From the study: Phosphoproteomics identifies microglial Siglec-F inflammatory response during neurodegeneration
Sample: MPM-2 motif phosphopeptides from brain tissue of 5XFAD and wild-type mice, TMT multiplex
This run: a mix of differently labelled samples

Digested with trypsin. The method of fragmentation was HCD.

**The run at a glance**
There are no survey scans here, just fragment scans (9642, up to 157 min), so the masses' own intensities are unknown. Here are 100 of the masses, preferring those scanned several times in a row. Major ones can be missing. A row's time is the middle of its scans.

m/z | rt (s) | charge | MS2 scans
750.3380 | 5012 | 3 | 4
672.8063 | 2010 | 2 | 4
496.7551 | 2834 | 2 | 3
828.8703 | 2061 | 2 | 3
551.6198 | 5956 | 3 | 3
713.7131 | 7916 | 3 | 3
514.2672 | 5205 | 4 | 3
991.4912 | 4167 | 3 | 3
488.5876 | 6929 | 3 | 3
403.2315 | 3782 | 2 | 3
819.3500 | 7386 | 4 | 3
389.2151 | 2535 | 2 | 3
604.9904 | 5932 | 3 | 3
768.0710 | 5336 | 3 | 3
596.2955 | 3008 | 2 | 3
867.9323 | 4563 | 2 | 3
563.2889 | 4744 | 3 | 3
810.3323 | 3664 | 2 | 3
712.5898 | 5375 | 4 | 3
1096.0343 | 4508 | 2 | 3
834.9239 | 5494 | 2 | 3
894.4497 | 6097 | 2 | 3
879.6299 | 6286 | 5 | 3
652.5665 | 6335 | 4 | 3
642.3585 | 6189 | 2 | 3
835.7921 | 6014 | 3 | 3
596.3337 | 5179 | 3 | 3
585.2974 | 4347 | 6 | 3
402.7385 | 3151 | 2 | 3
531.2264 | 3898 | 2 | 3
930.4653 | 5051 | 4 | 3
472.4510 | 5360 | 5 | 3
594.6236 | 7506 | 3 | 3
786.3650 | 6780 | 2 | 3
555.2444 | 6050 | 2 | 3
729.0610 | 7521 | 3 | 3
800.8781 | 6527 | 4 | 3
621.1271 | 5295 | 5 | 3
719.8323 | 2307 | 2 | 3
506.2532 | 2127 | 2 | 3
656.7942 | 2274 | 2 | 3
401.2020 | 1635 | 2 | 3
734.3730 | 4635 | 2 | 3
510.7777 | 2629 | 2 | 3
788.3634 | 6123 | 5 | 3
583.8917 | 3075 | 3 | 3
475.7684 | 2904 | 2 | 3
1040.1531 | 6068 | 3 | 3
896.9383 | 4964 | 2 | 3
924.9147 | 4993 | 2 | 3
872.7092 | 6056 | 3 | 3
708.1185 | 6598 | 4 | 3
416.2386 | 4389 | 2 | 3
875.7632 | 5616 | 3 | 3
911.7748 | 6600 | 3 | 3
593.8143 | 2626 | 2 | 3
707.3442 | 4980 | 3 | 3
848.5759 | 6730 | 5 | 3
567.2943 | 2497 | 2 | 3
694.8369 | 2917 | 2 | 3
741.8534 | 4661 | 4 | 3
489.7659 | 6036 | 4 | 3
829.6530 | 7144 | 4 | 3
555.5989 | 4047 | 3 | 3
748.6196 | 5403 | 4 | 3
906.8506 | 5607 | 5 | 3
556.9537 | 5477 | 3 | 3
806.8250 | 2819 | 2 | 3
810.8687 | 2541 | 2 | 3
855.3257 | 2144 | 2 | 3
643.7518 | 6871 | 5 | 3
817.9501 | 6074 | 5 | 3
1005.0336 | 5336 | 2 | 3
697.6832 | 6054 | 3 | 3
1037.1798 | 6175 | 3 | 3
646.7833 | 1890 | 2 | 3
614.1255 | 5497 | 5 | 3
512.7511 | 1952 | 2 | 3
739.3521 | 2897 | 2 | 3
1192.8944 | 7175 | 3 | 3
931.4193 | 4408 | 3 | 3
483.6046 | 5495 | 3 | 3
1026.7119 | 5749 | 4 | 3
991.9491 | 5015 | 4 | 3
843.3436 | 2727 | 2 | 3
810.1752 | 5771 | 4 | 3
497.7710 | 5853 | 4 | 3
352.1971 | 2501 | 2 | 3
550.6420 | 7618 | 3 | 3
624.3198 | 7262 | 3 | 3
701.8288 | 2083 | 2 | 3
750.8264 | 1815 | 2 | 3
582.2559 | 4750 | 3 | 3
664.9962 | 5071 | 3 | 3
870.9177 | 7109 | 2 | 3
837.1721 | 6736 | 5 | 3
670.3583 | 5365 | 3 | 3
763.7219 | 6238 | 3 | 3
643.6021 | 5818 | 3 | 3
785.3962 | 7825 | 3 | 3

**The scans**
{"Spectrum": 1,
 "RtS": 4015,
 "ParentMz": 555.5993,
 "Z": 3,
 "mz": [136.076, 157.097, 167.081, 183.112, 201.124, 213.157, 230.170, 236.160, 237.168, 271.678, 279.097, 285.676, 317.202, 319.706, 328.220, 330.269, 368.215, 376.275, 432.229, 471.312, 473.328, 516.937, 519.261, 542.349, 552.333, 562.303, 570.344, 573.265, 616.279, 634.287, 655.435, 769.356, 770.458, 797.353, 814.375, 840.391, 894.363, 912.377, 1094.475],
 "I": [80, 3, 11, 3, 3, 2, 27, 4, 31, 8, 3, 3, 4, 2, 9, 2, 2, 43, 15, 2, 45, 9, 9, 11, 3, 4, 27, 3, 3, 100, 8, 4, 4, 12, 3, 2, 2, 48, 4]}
Fragment ions:
376.28: y1
473.33: y2
237.17: y2++
317.20: b1
432.23: b2
519.26: b3
634.29: b4
797.35: b5
912.38: b6
542.35: y3-H3PO4
271.68: y3-H3PO4++
655.44: y4-H3PO4
328.22: y4-H3PO4++
770.46: y5-H3PO4
616.28: b4-H2O
894.36: b6-H2O
1094.48: b8-H3PO4
769.36: a5
279.10: DY internal
136.08: imm(Y)
230.17: intact tag
ID: [+229.1629]-SDSDYDLS[+79.9663]PK[+229.1629]
Estimated confidence: secure, 99%
Source protein: 3',5'-cyclic-AMP phosphodiesterase 4D (Pde4d, Q01063)

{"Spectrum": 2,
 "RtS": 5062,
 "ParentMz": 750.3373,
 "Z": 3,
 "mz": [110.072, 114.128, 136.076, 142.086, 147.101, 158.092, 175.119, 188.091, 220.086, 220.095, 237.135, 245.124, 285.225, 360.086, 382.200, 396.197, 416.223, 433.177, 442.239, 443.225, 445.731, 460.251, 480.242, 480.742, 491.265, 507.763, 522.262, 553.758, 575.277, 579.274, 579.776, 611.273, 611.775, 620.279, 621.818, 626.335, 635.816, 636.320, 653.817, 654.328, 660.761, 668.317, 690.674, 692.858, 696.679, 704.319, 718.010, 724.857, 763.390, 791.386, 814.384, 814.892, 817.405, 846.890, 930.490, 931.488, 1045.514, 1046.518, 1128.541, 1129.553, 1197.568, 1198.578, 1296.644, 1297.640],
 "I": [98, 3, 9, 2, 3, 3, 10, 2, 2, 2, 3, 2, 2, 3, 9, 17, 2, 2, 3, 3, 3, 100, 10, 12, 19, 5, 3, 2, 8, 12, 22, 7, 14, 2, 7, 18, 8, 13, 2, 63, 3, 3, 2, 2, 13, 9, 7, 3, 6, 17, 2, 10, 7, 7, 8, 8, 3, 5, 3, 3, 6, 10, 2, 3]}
Fragment ions:
175.12: y1
460.25: y4
575.28: y5
704.32: y6
817.41: y7
930.49: y8
1045.51: y9
491.27: b3
654.33: b4
791.39: b5
396.20: b5++
445.73: b6++
158.09: y1-NH3
245.12: y2-NH3
442.24: y4-H2O
443.23: y4-NH3
636.32: b4-H2O
480.24: b7-H3PO4++
553.76: b8-H3PO4++
611.27: b9-H3PO4++
626.34: a4
763.39: a5
237.14: HV internal
110.07: imm(H)
136.08: imm(Y)
480.74: b7-H3PO4++ 13C
931.49: y8 13C
ID: [+229.1629]-SSSYHVS[+79.9663]M[+15.9949]DLLEDPTSR
Estimated confidence: secure, 99%
Source protein: Sodium channel protein type 2 subunit alpha (Scn2a, B1AWN6)

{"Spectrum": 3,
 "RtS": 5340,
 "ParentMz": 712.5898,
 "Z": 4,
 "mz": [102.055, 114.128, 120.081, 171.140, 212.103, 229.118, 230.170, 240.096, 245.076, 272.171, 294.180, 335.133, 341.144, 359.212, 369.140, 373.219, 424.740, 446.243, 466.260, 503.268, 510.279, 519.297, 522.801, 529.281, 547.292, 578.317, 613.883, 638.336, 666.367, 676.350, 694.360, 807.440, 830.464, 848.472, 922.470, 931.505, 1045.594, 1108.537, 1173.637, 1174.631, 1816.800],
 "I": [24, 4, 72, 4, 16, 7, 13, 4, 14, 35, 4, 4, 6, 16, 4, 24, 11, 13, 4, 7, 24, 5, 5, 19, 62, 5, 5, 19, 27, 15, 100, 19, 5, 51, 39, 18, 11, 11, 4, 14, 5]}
Fragment ions:
272.17: y2
373.22: y3
510.28: y4
638.34: y5
848.47: y7
424.74: y7++
359.21: b1
446.24: b2
547.29: b3
694.36: b4
807.44: b5
922.47: b6
1108.54: b8
830.46: y7-H2O
931.51: y8-H3PO4
466.26: y8-H3PO4++
522.80: y9-H3PO4++
1173.64: y10-H3PO4
529.28: b3-H2O
676.35: b4-H2O
519.30: a3
666.37: a4
212.10: PN internal
229.12: LD internal
245.08: DE internal
341.14: PNE internal
102.06: imm(E)
120.08: imm(F)
230.17: intact tag
ID: [+229.1629]-ESTFLDEGPNEQEIT[+79.9663]PLQHTPR
Estimated confidence: secure, 99%
Source protein: Microtubule-associated protein 1A (Map1a, Q9QYR6)

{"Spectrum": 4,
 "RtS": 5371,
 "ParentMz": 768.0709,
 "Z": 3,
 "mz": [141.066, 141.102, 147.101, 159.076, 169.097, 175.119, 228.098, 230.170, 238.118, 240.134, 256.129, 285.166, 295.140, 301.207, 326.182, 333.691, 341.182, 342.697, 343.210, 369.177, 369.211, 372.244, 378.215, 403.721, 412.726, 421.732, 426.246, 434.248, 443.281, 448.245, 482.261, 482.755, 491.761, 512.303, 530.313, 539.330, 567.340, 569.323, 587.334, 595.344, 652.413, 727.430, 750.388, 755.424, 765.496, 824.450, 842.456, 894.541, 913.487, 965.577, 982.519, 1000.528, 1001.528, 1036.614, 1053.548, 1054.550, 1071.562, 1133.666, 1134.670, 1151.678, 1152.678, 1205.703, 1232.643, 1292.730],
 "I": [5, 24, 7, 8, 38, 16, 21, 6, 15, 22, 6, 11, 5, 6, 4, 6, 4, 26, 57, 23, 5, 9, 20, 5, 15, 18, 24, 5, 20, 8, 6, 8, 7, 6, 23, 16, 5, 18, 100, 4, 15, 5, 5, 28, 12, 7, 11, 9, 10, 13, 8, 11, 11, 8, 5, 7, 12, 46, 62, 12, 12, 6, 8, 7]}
Fragment ions:
175.12: y1
343.21: y3
750.39: y6
301.21: b1
372.24: b2
443.28: b3
530.31: b4
587.33: b5
755.42: b7
842.46: b8
913.49: b9
1000.53: b10
1071.56: b11
326.18: y3-NH3
426.25: y4-H3PO4
539.33: y5-H3PO4
652.41: y6-H3PO4
765.50: y7-H3PO4
894.54: y8-H3PO4
965.58: y9-H3PO4
1036.61: y10-H3PO4
1133.67: y11-H3PO4
567.34: y11-H3PO4++
512.30: b4-H2O
569.32: b5-H2O
824.45: b8-H2O
982.52: b10-H2O
1053.55: b11-H2O
727.43: a7
141.07: AS-H2O internal
141.10: PA-CO internal
159.08: AS internal
169.10: PA internal
238.12: PAS-H2O internal
240.13: APA internal
256.13: PAS internal
369.18: PAAE internal
482.26: PAAEI internal
595.34: PAAEIL internal
230.17: intact tag
1001.53: b10 13C
1134.67: y11-H3PO4 13C
ID: [+229.1629]-AAASGPASASAPAAEILLT[+79.9663]PAR
Estimated confidence: secure, 99%
Source protein: Integral membrane protein 2C (Itm2c, Q91VK4)

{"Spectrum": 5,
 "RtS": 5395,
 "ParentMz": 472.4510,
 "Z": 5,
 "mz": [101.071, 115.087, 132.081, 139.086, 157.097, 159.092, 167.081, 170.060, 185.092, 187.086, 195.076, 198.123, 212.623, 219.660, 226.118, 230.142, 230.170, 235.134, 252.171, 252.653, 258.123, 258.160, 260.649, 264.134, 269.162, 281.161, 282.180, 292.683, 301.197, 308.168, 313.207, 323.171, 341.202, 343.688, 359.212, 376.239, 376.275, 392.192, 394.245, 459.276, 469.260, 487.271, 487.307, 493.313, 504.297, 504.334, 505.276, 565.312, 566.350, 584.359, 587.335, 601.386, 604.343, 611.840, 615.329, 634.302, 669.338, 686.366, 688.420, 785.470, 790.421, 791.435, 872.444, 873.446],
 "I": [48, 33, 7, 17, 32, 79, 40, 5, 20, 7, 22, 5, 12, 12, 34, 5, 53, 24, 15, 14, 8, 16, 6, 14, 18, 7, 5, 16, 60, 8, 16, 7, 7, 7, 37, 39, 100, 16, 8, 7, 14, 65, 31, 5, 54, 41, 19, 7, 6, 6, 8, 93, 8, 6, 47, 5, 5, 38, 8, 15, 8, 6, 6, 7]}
Fragment ions:
376.28: y1
504.33: y2
601.39: y3
301.20: y3++
688.42: y4
785.47: y5
359.21: b1
487.27: b2
615.33: b3
686.37: b4
872.44: b5
487.31: y2-NH3
584.36: y3-NH3
292.68: y3-NH3++
469.26: b2-H2O
669.34: b4-NH3
459.28: a2
587.34: a3
157.10: PS-CO internal
167.08: PS-H2O internal
185.09: PS internal
198.12: PQ-CO internal
226.12: PQ internal
258.12: AW internal
323.17: PPQ internal
101.07: imm(Q)
159.09: imm(W)
230.17: intact tag
ID: [+229.1629]-EQQAWVIS[+79.9663]PPQPSPQK[+229.1629]
Estimated confidence: secure, 99%
Source protein: Calmodulin-regulated spectrin-associated protein 2 (Camsap2, Q8C1B1)

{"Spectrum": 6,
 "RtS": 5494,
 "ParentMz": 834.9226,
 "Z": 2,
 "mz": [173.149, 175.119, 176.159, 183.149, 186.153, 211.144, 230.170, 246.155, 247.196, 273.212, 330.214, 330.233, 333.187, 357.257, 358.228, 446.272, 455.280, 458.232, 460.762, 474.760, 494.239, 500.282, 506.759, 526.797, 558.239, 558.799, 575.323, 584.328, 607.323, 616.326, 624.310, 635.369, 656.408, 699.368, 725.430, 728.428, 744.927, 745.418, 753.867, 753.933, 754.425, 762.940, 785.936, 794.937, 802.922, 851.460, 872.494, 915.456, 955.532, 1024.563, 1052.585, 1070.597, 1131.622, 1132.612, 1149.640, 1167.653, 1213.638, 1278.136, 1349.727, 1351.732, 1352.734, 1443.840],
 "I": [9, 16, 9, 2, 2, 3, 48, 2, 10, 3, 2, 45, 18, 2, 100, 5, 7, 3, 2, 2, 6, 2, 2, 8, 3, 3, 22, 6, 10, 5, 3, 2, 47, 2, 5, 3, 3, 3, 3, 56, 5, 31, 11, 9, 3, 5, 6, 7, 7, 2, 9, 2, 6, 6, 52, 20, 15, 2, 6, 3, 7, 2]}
Fragment ions:
175.12: y1
246.16: y2
333.19: y3
446.27: y4
656.41: y6
358.23: b1
455.28: b2
699.37: b4
725.43: y7-H3PO4
872.49: y8-H3PO4
558.80: y10-H3PO4++
1213.64: y11-H3PO4
607.32: y11-H3PO4++
635.37: b4-CH4SO
915.46: b6-H3PO4
330.23: a1
785.94: precursor-H3PO4++
802.92: precursor-CH4SO++
183.15: PL-CO internal
211.14: PL internal
230.17: intact tag
ID: [+229.1629]-QPPM[+15.9949]FS[+79.9663]PLISAR
Estimated confidence: secure, 99%
Source protein: Intersectin-2 (Itsn2, Q9Z0R6)

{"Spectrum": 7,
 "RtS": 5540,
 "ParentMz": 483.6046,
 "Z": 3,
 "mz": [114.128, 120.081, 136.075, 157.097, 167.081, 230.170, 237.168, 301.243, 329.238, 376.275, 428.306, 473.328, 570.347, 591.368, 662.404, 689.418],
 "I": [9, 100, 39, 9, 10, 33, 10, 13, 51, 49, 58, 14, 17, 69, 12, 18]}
Fragment ions:
376.28: y1
473.33: y2
237.17: y2++
329.24: b1
428.31: b2
591.37: b3
662.40: b4
689.42: y4-H3PO4
301.24: a1
120.08: imm(F)
136.08: imm(Y)
230.17: intact tag
ID: [+229.1629]-VVYAFS[+79.9663]PK[+229.1629]
Estimated confidence: secure, 99%
Source protein: Rho GTPase-activating protein 32 (Arhgap32, Q811P8)

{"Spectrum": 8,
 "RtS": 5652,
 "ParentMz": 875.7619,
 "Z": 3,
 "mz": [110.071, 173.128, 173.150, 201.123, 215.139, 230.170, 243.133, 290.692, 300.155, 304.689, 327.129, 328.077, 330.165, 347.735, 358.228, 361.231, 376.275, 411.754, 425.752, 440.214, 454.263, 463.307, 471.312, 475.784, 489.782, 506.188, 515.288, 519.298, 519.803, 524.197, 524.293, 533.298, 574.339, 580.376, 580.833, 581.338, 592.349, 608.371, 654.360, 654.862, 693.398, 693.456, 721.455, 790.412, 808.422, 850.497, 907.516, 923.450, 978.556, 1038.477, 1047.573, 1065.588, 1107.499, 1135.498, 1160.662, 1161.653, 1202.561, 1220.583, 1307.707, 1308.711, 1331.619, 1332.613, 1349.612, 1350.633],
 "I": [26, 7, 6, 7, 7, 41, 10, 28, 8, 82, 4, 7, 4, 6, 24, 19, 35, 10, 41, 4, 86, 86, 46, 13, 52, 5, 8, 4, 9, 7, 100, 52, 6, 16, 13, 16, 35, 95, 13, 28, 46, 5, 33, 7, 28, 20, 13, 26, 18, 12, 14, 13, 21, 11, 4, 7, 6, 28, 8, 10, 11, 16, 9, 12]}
Fragment ions:
376.28: y1
463.31: y2
592.35: y3
693.40: y4
808.42: y5
923.45: y6
1038.48: y7
358.23: b1
471.31: b2
608.37: b3
304.69: b3++
721.46: b4
361.23: b4++
850.50: b5
425.75: b5++
907.52: b6
454.26: b6++
978.56: b7
489.78: b7++
1065.59: b8
533.30: b8++
1307.71: b10
654.36: b10++
574.34: y3-H2O
790.41: y5-H2O
1107.50: y8-H3PO4
1220.58: y9-H3PO4
1047.57: b8-H2O
524.29: b8-H2O++
1160.66: b9-H2O
1161.65: b9-NH3
580.83: b9-H2O++
580.38: a3
693.46: a4
173.13: SL-CO internal
201.12: SL internal
215.14: IE-CO internal
243.13: IE internal
300.16: IEG internal
330.17: SLE internal
110.07: imm(H)
230.17: intact tag
581.34: b9-H2O++ 13C
1308.71: b10 13C
ID: [+229.1629]-QLHIEGASLELS[+79.9663]DDDTESK[+229.1629]
Estimated confidence: secure, 99%
Source protein: Myosin-10 (Myh10, Q61879)

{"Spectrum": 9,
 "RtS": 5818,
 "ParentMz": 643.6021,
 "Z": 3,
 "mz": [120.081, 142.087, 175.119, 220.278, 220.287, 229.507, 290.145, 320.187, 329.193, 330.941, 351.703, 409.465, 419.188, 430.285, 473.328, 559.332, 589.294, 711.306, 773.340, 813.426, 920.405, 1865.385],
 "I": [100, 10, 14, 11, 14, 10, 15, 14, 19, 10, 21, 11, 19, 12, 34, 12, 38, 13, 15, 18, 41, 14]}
Fragment ions:
175.12: y1
290.15: y2
419.19: y3
589.29: y5
430.29: b2
559.33: b3
773.34: y7-H3PO4
920.41: y8-H3PO4
813.43: b6-H3PO4
120.08: imm(F)
ID: [+229.1629]-ISES[+79.9663]GQFS[+79.9663]DGLEDR
Estimated confidence: secure, 99%
Source protein: Transmembrane protein 163 (Tmem163, Q8C996)

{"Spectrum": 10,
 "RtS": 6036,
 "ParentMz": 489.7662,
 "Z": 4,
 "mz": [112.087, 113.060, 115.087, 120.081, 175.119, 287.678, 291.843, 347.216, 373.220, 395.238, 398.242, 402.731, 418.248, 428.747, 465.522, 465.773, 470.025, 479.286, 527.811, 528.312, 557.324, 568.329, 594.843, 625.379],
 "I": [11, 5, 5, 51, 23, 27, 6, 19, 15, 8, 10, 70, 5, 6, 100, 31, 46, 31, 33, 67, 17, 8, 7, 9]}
Fragment ions:
175.12: y1
373.22: y3
395.24: y6++
479.29: y8++
527.81: y9++
418.25: b2
287.68: b3++
625.38: y5-NH3
557.32: b3-NH3
402.73: b5-H3PO4++
112.09: imm(R-NH3)
120.08: imm(F)
ID: [+229.1629]-TSRFT[+79.9663]PPAFIRPTR
Estimated confidence: secure, 99%
Source protein: PHD finger protein 24 (Phf24, Q80TL4)

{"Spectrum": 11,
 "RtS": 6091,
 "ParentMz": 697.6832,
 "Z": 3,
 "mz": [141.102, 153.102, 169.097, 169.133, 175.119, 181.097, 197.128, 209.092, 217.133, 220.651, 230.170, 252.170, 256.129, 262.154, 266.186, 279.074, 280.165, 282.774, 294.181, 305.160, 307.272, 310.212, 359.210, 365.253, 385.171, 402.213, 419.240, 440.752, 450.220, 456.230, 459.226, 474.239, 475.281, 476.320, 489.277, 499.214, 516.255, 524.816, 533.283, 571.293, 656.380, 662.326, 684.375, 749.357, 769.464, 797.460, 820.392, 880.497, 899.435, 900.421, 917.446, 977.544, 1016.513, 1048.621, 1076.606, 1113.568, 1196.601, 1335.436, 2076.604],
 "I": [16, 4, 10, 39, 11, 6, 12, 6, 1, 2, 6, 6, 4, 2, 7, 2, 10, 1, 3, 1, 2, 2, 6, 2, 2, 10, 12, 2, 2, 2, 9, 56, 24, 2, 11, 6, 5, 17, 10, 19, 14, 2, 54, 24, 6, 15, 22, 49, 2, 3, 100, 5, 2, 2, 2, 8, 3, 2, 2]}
Fragment ions:
175.12: y1
419.24: y3
533.28: y4
662.33: y5
749.36: y6
820.39: y7
917.45: y8
459.23: y8++
1016.51: y9
1113.57: y10
359.21: b1
474.24: b2
571.29: b3
684.38: b4
797.46: b5
305.16: y2-NH3
402.21: y3-NH3
516.26: y4-NH3
899.44: y8-H2O
900.42: y8-NH3
450.22: y8-H2O++
1196.60: y11-H3PO4
456.23: b2-H2O
880.50: b6-H3PO4
977.54: b7-H3PO4
656.38: a4
769.46: a5
141.10: PA-CO internal
169.10: PA internal
169.13: PV-CO internal
197.13: PV internal
256.13: PAS internal
279.07: T[+79.9663]P internal
294.18: PVP internal
385.17: PASE internal
499.21: PASEN internal
230.17: intact tag
ID: [+229.1629]-EDPLLT[+79.9663]PVPASENPFR
Estimated confidence: secure, 99%
Source protein: Guanine nucleotide-binding protein G(I)/G(S)/G(O) subunit gamma-2 (Gng2, P63213)

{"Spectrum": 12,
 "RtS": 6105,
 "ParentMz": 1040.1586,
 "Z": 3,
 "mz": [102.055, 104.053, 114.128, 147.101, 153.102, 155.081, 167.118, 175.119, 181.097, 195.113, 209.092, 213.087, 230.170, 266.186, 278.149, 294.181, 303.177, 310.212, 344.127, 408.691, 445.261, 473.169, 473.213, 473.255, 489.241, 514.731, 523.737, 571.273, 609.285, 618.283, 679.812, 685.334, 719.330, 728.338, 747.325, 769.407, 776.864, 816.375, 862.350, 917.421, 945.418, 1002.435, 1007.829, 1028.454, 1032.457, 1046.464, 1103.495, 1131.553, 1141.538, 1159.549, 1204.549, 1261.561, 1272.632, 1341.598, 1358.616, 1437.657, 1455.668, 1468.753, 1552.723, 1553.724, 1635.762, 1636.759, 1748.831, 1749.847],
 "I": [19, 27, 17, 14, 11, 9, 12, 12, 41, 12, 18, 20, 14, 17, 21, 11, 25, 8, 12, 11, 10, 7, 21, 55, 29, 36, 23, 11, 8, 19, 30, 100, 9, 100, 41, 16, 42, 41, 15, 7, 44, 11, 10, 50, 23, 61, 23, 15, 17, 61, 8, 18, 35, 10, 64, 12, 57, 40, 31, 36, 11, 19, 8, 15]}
Fragment ions:
175.12: y1
303.18: y3
489.24: y5
618.28: y6
747.33: y7
862.35: y8
1032.46: y10
1103.50: y11
1204.55: y12
1261.56: y13
1358.62: y14
679.81: y14++
1455.67: y15
728.34: y15++
1552.72: y16
776.86: y16++
473.26: b3
685.33: b5
816.38: b6
945.42: b7
1046.46: b8
1159.55: b9
1272.63: b10
1341.60: y14-NH3
1437.66: y15-H2O
719.33: y15-H2O++
1635.76: y17-H3PO4
1748.83: y18-H3PO4
1028.45: b8-H2O
1141.54: b9-H2O
1468.75: b12-H3PO4
445.26: a3
917.42: a7
1131.55: a9
155.08: PG internal
167.12: PP-CO internal
195.11: PP internal
213.09: PD internal
344.13: PDM internal
473.17: EPDM internal
102.06: imm(E)
104.05: imm(M)
230.17: intact tag
1553.72: y16 13C
1636.76: y17-H3PO4 13C
1749.85: y18-H3PO4 13C
ID: [+229.1629]-GGEPDMETLILT[+79.9663]PPPGTAGLDEEGEAGR
Estimated confidence: secure, 99%
Source protein: Apical junction component 1 homolog (Ajm1, A2AJA9)

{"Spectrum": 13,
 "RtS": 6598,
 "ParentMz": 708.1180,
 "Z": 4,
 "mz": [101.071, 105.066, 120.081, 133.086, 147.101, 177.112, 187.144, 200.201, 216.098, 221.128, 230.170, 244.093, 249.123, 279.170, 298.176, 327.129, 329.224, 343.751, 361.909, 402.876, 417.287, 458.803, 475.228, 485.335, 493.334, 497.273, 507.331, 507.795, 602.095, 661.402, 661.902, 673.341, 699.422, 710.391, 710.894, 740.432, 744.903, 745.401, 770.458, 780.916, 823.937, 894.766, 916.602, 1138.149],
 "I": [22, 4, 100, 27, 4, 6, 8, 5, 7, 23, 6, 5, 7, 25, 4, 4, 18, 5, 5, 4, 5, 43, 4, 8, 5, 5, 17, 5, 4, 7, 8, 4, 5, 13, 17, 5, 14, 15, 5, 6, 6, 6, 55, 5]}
Fragment ions:
279.17: y2
343.75: b2++
417.29: b3++
507.80: b4++
710.39: b8++
916.60: b4-H3PO4
458.80: b4-H3PO4++
507.33: b5-H3PO4++
661.40: b8-H3PO4++
744.90: b9-H2O++
745.40: b9-NH3++
740.43: b10-H3PO4++
780.92: b10-NH3++
823.94: b11-H2O++
216.10: SQ internal
221.13: TF-CO internal
244.09: AGD internal
249.12: TF internal
101.07: imm(Q)
120.08: imm(F)
230.17: intact tag
661.90: b8-H3PO4++ 13C
710.89: b8++ 13C
ID: [+229.1629]-K[+229.1629]VFT[+79.9663]PPPNSASQAGDAETLTFI
Estimated confidence: probable, 90%
Source protein: Intraflagellar transport protein 46 homolog (Ift46, Q9DB07)

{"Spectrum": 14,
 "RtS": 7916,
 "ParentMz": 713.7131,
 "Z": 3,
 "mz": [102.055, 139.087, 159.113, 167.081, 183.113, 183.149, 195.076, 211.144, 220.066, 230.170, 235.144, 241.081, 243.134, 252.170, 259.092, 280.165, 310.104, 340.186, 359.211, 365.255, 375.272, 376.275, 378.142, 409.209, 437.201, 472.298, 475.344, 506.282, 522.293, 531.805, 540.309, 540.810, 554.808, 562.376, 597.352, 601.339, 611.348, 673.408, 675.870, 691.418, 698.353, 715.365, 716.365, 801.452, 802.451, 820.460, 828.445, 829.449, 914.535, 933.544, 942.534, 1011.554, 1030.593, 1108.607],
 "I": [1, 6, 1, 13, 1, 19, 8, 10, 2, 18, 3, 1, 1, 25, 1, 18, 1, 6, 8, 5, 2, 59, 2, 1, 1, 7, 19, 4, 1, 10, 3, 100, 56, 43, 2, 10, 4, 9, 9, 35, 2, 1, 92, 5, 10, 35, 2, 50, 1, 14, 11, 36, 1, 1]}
Fragment ions:
376.28: y1
475.34: y2
562.38: y3
691.42: y4
820.46: y5
933.54: y6
1030.59: y7
359.21: b1
472.30: b2
601.34: b3
716.37: b4
829.45: b5
942.53: b6
673.41: y4-H2O
802.45: y5-H2O
698.35: b4-H2O
1011.55: b7-H3PO4
1108.61: b8-H3PO4
801.45: a5
914.54: a6
183.15: PL-CO internal
211.14: PL internal
241.08: EE-H2O internal
243.13: LE internal
259.09: EE internal
340.19: PLE internal
378.14: LS[+79.9663]P internal
102.06: imm(E)
230.17: intact tag
ID: [+229.1629]-ELEDLLS[+79.9663]PLEESVK[+229.1629]
Estimated confidence: secure, 99%
Source protein: Nuclear pore glycoprotein p62 (Nup62, Q63850)

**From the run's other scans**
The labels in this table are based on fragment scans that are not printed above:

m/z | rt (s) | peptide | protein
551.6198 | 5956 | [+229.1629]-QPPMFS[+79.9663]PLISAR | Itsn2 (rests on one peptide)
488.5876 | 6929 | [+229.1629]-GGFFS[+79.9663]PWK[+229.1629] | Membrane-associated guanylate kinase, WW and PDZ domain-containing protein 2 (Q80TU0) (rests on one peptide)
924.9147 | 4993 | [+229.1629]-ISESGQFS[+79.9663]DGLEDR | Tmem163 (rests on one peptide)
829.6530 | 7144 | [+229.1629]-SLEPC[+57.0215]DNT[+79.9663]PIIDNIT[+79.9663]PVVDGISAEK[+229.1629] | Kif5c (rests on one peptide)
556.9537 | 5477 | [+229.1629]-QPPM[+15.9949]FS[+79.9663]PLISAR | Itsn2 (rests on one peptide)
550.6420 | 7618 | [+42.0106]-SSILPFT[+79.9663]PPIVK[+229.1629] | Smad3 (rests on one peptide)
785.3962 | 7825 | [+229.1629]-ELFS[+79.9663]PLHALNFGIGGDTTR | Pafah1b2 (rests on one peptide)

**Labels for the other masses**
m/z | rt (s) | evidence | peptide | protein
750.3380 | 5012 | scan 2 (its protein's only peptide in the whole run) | [+229.1629]-SSSYHVS[+79.9663]M[+15.9949]DLLEDPTSR | Scn2a (rests on one peptide)
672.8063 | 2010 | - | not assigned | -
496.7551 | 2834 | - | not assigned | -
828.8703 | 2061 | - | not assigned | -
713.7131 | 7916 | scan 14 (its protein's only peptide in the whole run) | [+229.1629]-ELEDLLS[+79.9663]PLEESVK[+229.1629] | Nup62 (rests on one peptide)
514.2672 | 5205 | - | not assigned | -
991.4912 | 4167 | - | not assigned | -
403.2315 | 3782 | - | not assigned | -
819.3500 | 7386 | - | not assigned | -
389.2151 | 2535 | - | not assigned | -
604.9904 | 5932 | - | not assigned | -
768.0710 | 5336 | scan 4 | [+229.1629]-AAASGPASASAPAAEILLT[+79.9663]PAR | Itm2c
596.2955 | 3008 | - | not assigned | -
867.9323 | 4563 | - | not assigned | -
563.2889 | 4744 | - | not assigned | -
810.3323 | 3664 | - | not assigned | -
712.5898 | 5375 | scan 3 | [+229.1629]-ESTFLDEGPNEQEIT[+79.9663]PLQHTPR | Map1a
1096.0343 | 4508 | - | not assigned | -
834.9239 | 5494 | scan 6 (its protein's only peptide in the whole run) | [+229.1629]-QPPM[+15.9949]FS[+79.9663]PLISAR | Itsn2 (rests on one peptide)
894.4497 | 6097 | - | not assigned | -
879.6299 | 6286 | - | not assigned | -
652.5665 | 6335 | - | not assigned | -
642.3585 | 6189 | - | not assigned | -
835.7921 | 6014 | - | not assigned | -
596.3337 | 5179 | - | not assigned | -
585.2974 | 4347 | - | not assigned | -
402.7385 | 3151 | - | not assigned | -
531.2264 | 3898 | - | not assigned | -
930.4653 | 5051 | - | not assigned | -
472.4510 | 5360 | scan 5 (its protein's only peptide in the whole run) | [+229.1629]-EQQAWVIS[+79.9663]PPQPSPQK[+229.1629] | Camsap2 (rests on one peptide)
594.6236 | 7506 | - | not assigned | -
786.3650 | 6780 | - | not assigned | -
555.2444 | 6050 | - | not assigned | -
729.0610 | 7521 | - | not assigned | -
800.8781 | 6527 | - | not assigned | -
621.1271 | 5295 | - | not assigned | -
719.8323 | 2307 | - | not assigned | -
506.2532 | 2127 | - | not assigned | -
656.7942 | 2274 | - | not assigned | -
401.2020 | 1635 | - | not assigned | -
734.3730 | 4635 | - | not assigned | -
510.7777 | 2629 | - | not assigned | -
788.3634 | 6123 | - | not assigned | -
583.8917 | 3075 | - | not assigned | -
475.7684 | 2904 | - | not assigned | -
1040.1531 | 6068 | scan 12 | [+229.1629]-GGEPDMETLILT[+79.9663]PPPGTAGLDEEGEAGR | Ajm1
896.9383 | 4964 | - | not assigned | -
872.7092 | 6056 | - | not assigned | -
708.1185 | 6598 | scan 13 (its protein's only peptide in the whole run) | [+229.1629]-K[+229.1629]VFT[+79.9663]PPPNSASQAGDAETLTFI | Ift46 (rests on one peptide)
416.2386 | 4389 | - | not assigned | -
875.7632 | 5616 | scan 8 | [+229.1629]-QLHIEGASLELS[+79.9663]DDDTESK[+229.1629] | Myh10
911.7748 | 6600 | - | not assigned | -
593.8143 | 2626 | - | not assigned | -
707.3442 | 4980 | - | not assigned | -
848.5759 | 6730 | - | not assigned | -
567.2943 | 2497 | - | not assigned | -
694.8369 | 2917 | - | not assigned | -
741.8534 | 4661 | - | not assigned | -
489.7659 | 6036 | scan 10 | [+229.1629]-TSRFT[+79.9663]PPAFIRPTR | Phf24
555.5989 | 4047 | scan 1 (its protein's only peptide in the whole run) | [+229.1629]-SDSDYDLS[+79.9663]PK[+229.1629] | Pde4d (rests on one peptide)
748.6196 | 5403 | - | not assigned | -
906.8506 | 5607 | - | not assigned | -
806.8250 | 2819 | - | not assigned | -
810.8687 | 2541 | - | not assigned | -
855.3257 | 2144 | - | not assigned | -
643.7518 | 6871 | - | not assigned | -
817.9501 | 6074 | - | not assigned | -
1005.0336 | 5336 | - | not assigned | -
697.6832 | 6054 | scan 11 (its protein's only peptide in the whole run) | [+229.1629]-EDPLLT[+79.9663]PVPASENPFR | Gng2 (rests on one peptide)
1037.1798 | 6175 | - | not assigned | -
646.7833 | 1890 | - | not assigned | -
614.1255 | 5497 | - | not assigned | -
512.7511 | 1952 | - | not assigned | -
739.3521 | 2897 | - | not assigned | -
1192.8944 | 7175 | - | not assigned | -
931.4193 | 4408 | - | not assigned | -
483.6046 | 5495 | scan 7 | [+229.1629]-VVYAFS[+79.9663]PK[+229.1629] | Arhgap32
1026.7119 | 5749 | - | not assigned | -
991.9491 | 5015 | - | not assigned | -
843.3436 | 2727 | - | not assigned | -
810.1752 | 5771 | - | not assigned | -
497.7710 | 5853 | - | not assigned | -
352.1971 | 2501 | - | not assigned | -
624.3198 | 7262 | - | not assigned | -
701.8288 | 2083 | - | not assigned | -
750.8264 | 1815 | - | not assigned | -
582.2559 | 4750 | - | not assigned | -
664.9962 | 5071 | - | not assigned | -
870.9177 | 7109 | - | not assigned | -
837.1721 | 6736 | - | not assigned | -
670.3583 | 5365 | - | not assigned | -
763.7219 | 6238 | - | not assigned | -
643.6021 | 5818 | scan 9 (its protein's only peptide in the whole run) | [+229.1629]-ISES[+79.9663]GQFS[+79.9663]DGLEDR | Tmem163 (rests on one peptide)

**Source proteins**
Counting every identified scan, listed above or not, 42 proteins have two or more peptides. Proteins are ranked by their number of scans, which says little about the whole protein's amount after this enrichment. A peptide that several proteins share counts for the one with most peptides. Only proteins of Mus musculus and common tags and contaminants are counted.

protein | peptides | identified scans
Myosin-10 (Myh10, Q61879) | 3 | 87
Microtubule-associated protein 1A (Map1a, Q9QYR6) | 5 | 73
Ankyrin-2 (Ank2, Q8C8R3) | 6 | 63
Protein bassoon (Bsn, O88737) | 9 | 46
Hepatocyte growth factor-regulated tyrosine kinase substrate (Hgs, Q99LI8) | 2 | 42
Microtubule-associated protein 1B (Map1b, P14873) | 4 | 41
Protein TANC2 (Tanc2, A2A690) | 2 | 31
Membrane-associated progesterone receptor component 1 (Pgrmc1, O55022) | 2 | 24
Protein piccolo (Pclo, Q9QYX7) | 5 | 22
Neural cell adhesion molecule 1 (Ncam1, P13595) (or a close relative) | 2 | 21
DNA topoisomerase 2-beta (Top2b, Q64511) | 3 | 20
RAC-gamma serine/threonine-protein kinase (Akt3, Q9WUA6) | 2 | 19
2',3'-cyclic-nucleotide 3'-phosphodiesterase (Cnp, P16330) | 2 | 18
Hepatic and glial cell adhesion molecule (Hepacam, Q640R3) | 2 | 18
Plakophilin-4 (Pkp4, Q68FH0) | 2 | 18
Integral membrane protein 2C (Itm2c, Q91VK4) | 2 | 17
Dual specificity calcium/calmodulin-dependent 3',5'-cyclic nucleotide phosphodiesterase 1B (Pde1b, Q01065) | 2 | 17
Auxilin (Dnajc6, Q80TZ3) | 2 | 16
Stathmin (Stmn1, P54227) | 2 | 16
Oxidation resistance protein 1 (Oxr1, Q4KMM3) | 2 | 16
Rho guanine nucleotide exchange factor 11 (Arhgef11, Q68FM7) | 2 | 16
STE20/SPS1-related proline-alanine-rich protein kinase (Stk39, Q9Z1W9) | 2 | 15
[F-actin]-monooxygenase MICAL3 (Mical3, Q8CJ19) | 4 | 13
RAC-beta serine/threonine-protein kinase (Akt2, Q60823) | 2 | 12
Serine/threonine-protein kinase OSR1 (Oxsr1, Q6P9R2) | 2 | 11
Serine/threonine-protein kinase PAK 1 (Pak1, O88643) | 2 | 11
Synaptopodin (Synpo, Q8CC35) | 2 | 10
PHD finger protein 24 (Phf24, Q80TL4) | 2 | 10
Apical junction component 1 homolog (Ajm1, A2AJA9) | 2 | 9
Tubulin-folding cofactor B (Tbcb, Q9D1E6) | 2 | 9
Bisphosphoglycerate mutase (Bpgm, P15327) | 2 | 8
SH3-containing GRB2-like protein 3-interacting protein 1 (Sgip1, Q8VD37) | 2 | 7
Protein RUFY3 (Rufy3, Q9D394) | 2 | 7
Microtubule-associated protein 2 (Map2, P20357) | 2 | 7
Rho GTPase-activating protein 32 (Arhgap32, Q811P8) | 2 | 6
Band 4.1-like protein 3 (Epb41l3, Q9WV92) | 2 | 4
MAP7 domain-containing protein 2 (Map7d2, A2AG50) | 2 | 3
RNA polymerase-associated protein LEO1 (Leo1, Q5XJE5) | 2 | 3
Neurofilament medium polypeptide (Nefm, P08553) | 2 | 3
Protein disulfide-isomerase A6 (Pdia6, Q922R8) | 2 | 3
Regulatory-associated protein of mTOR (Rptor, Q8K4Q0) | 2 | 3
Glutamate receptor ionotropic, NMDA 2B (Grin2b, Q01097) | 2 | 3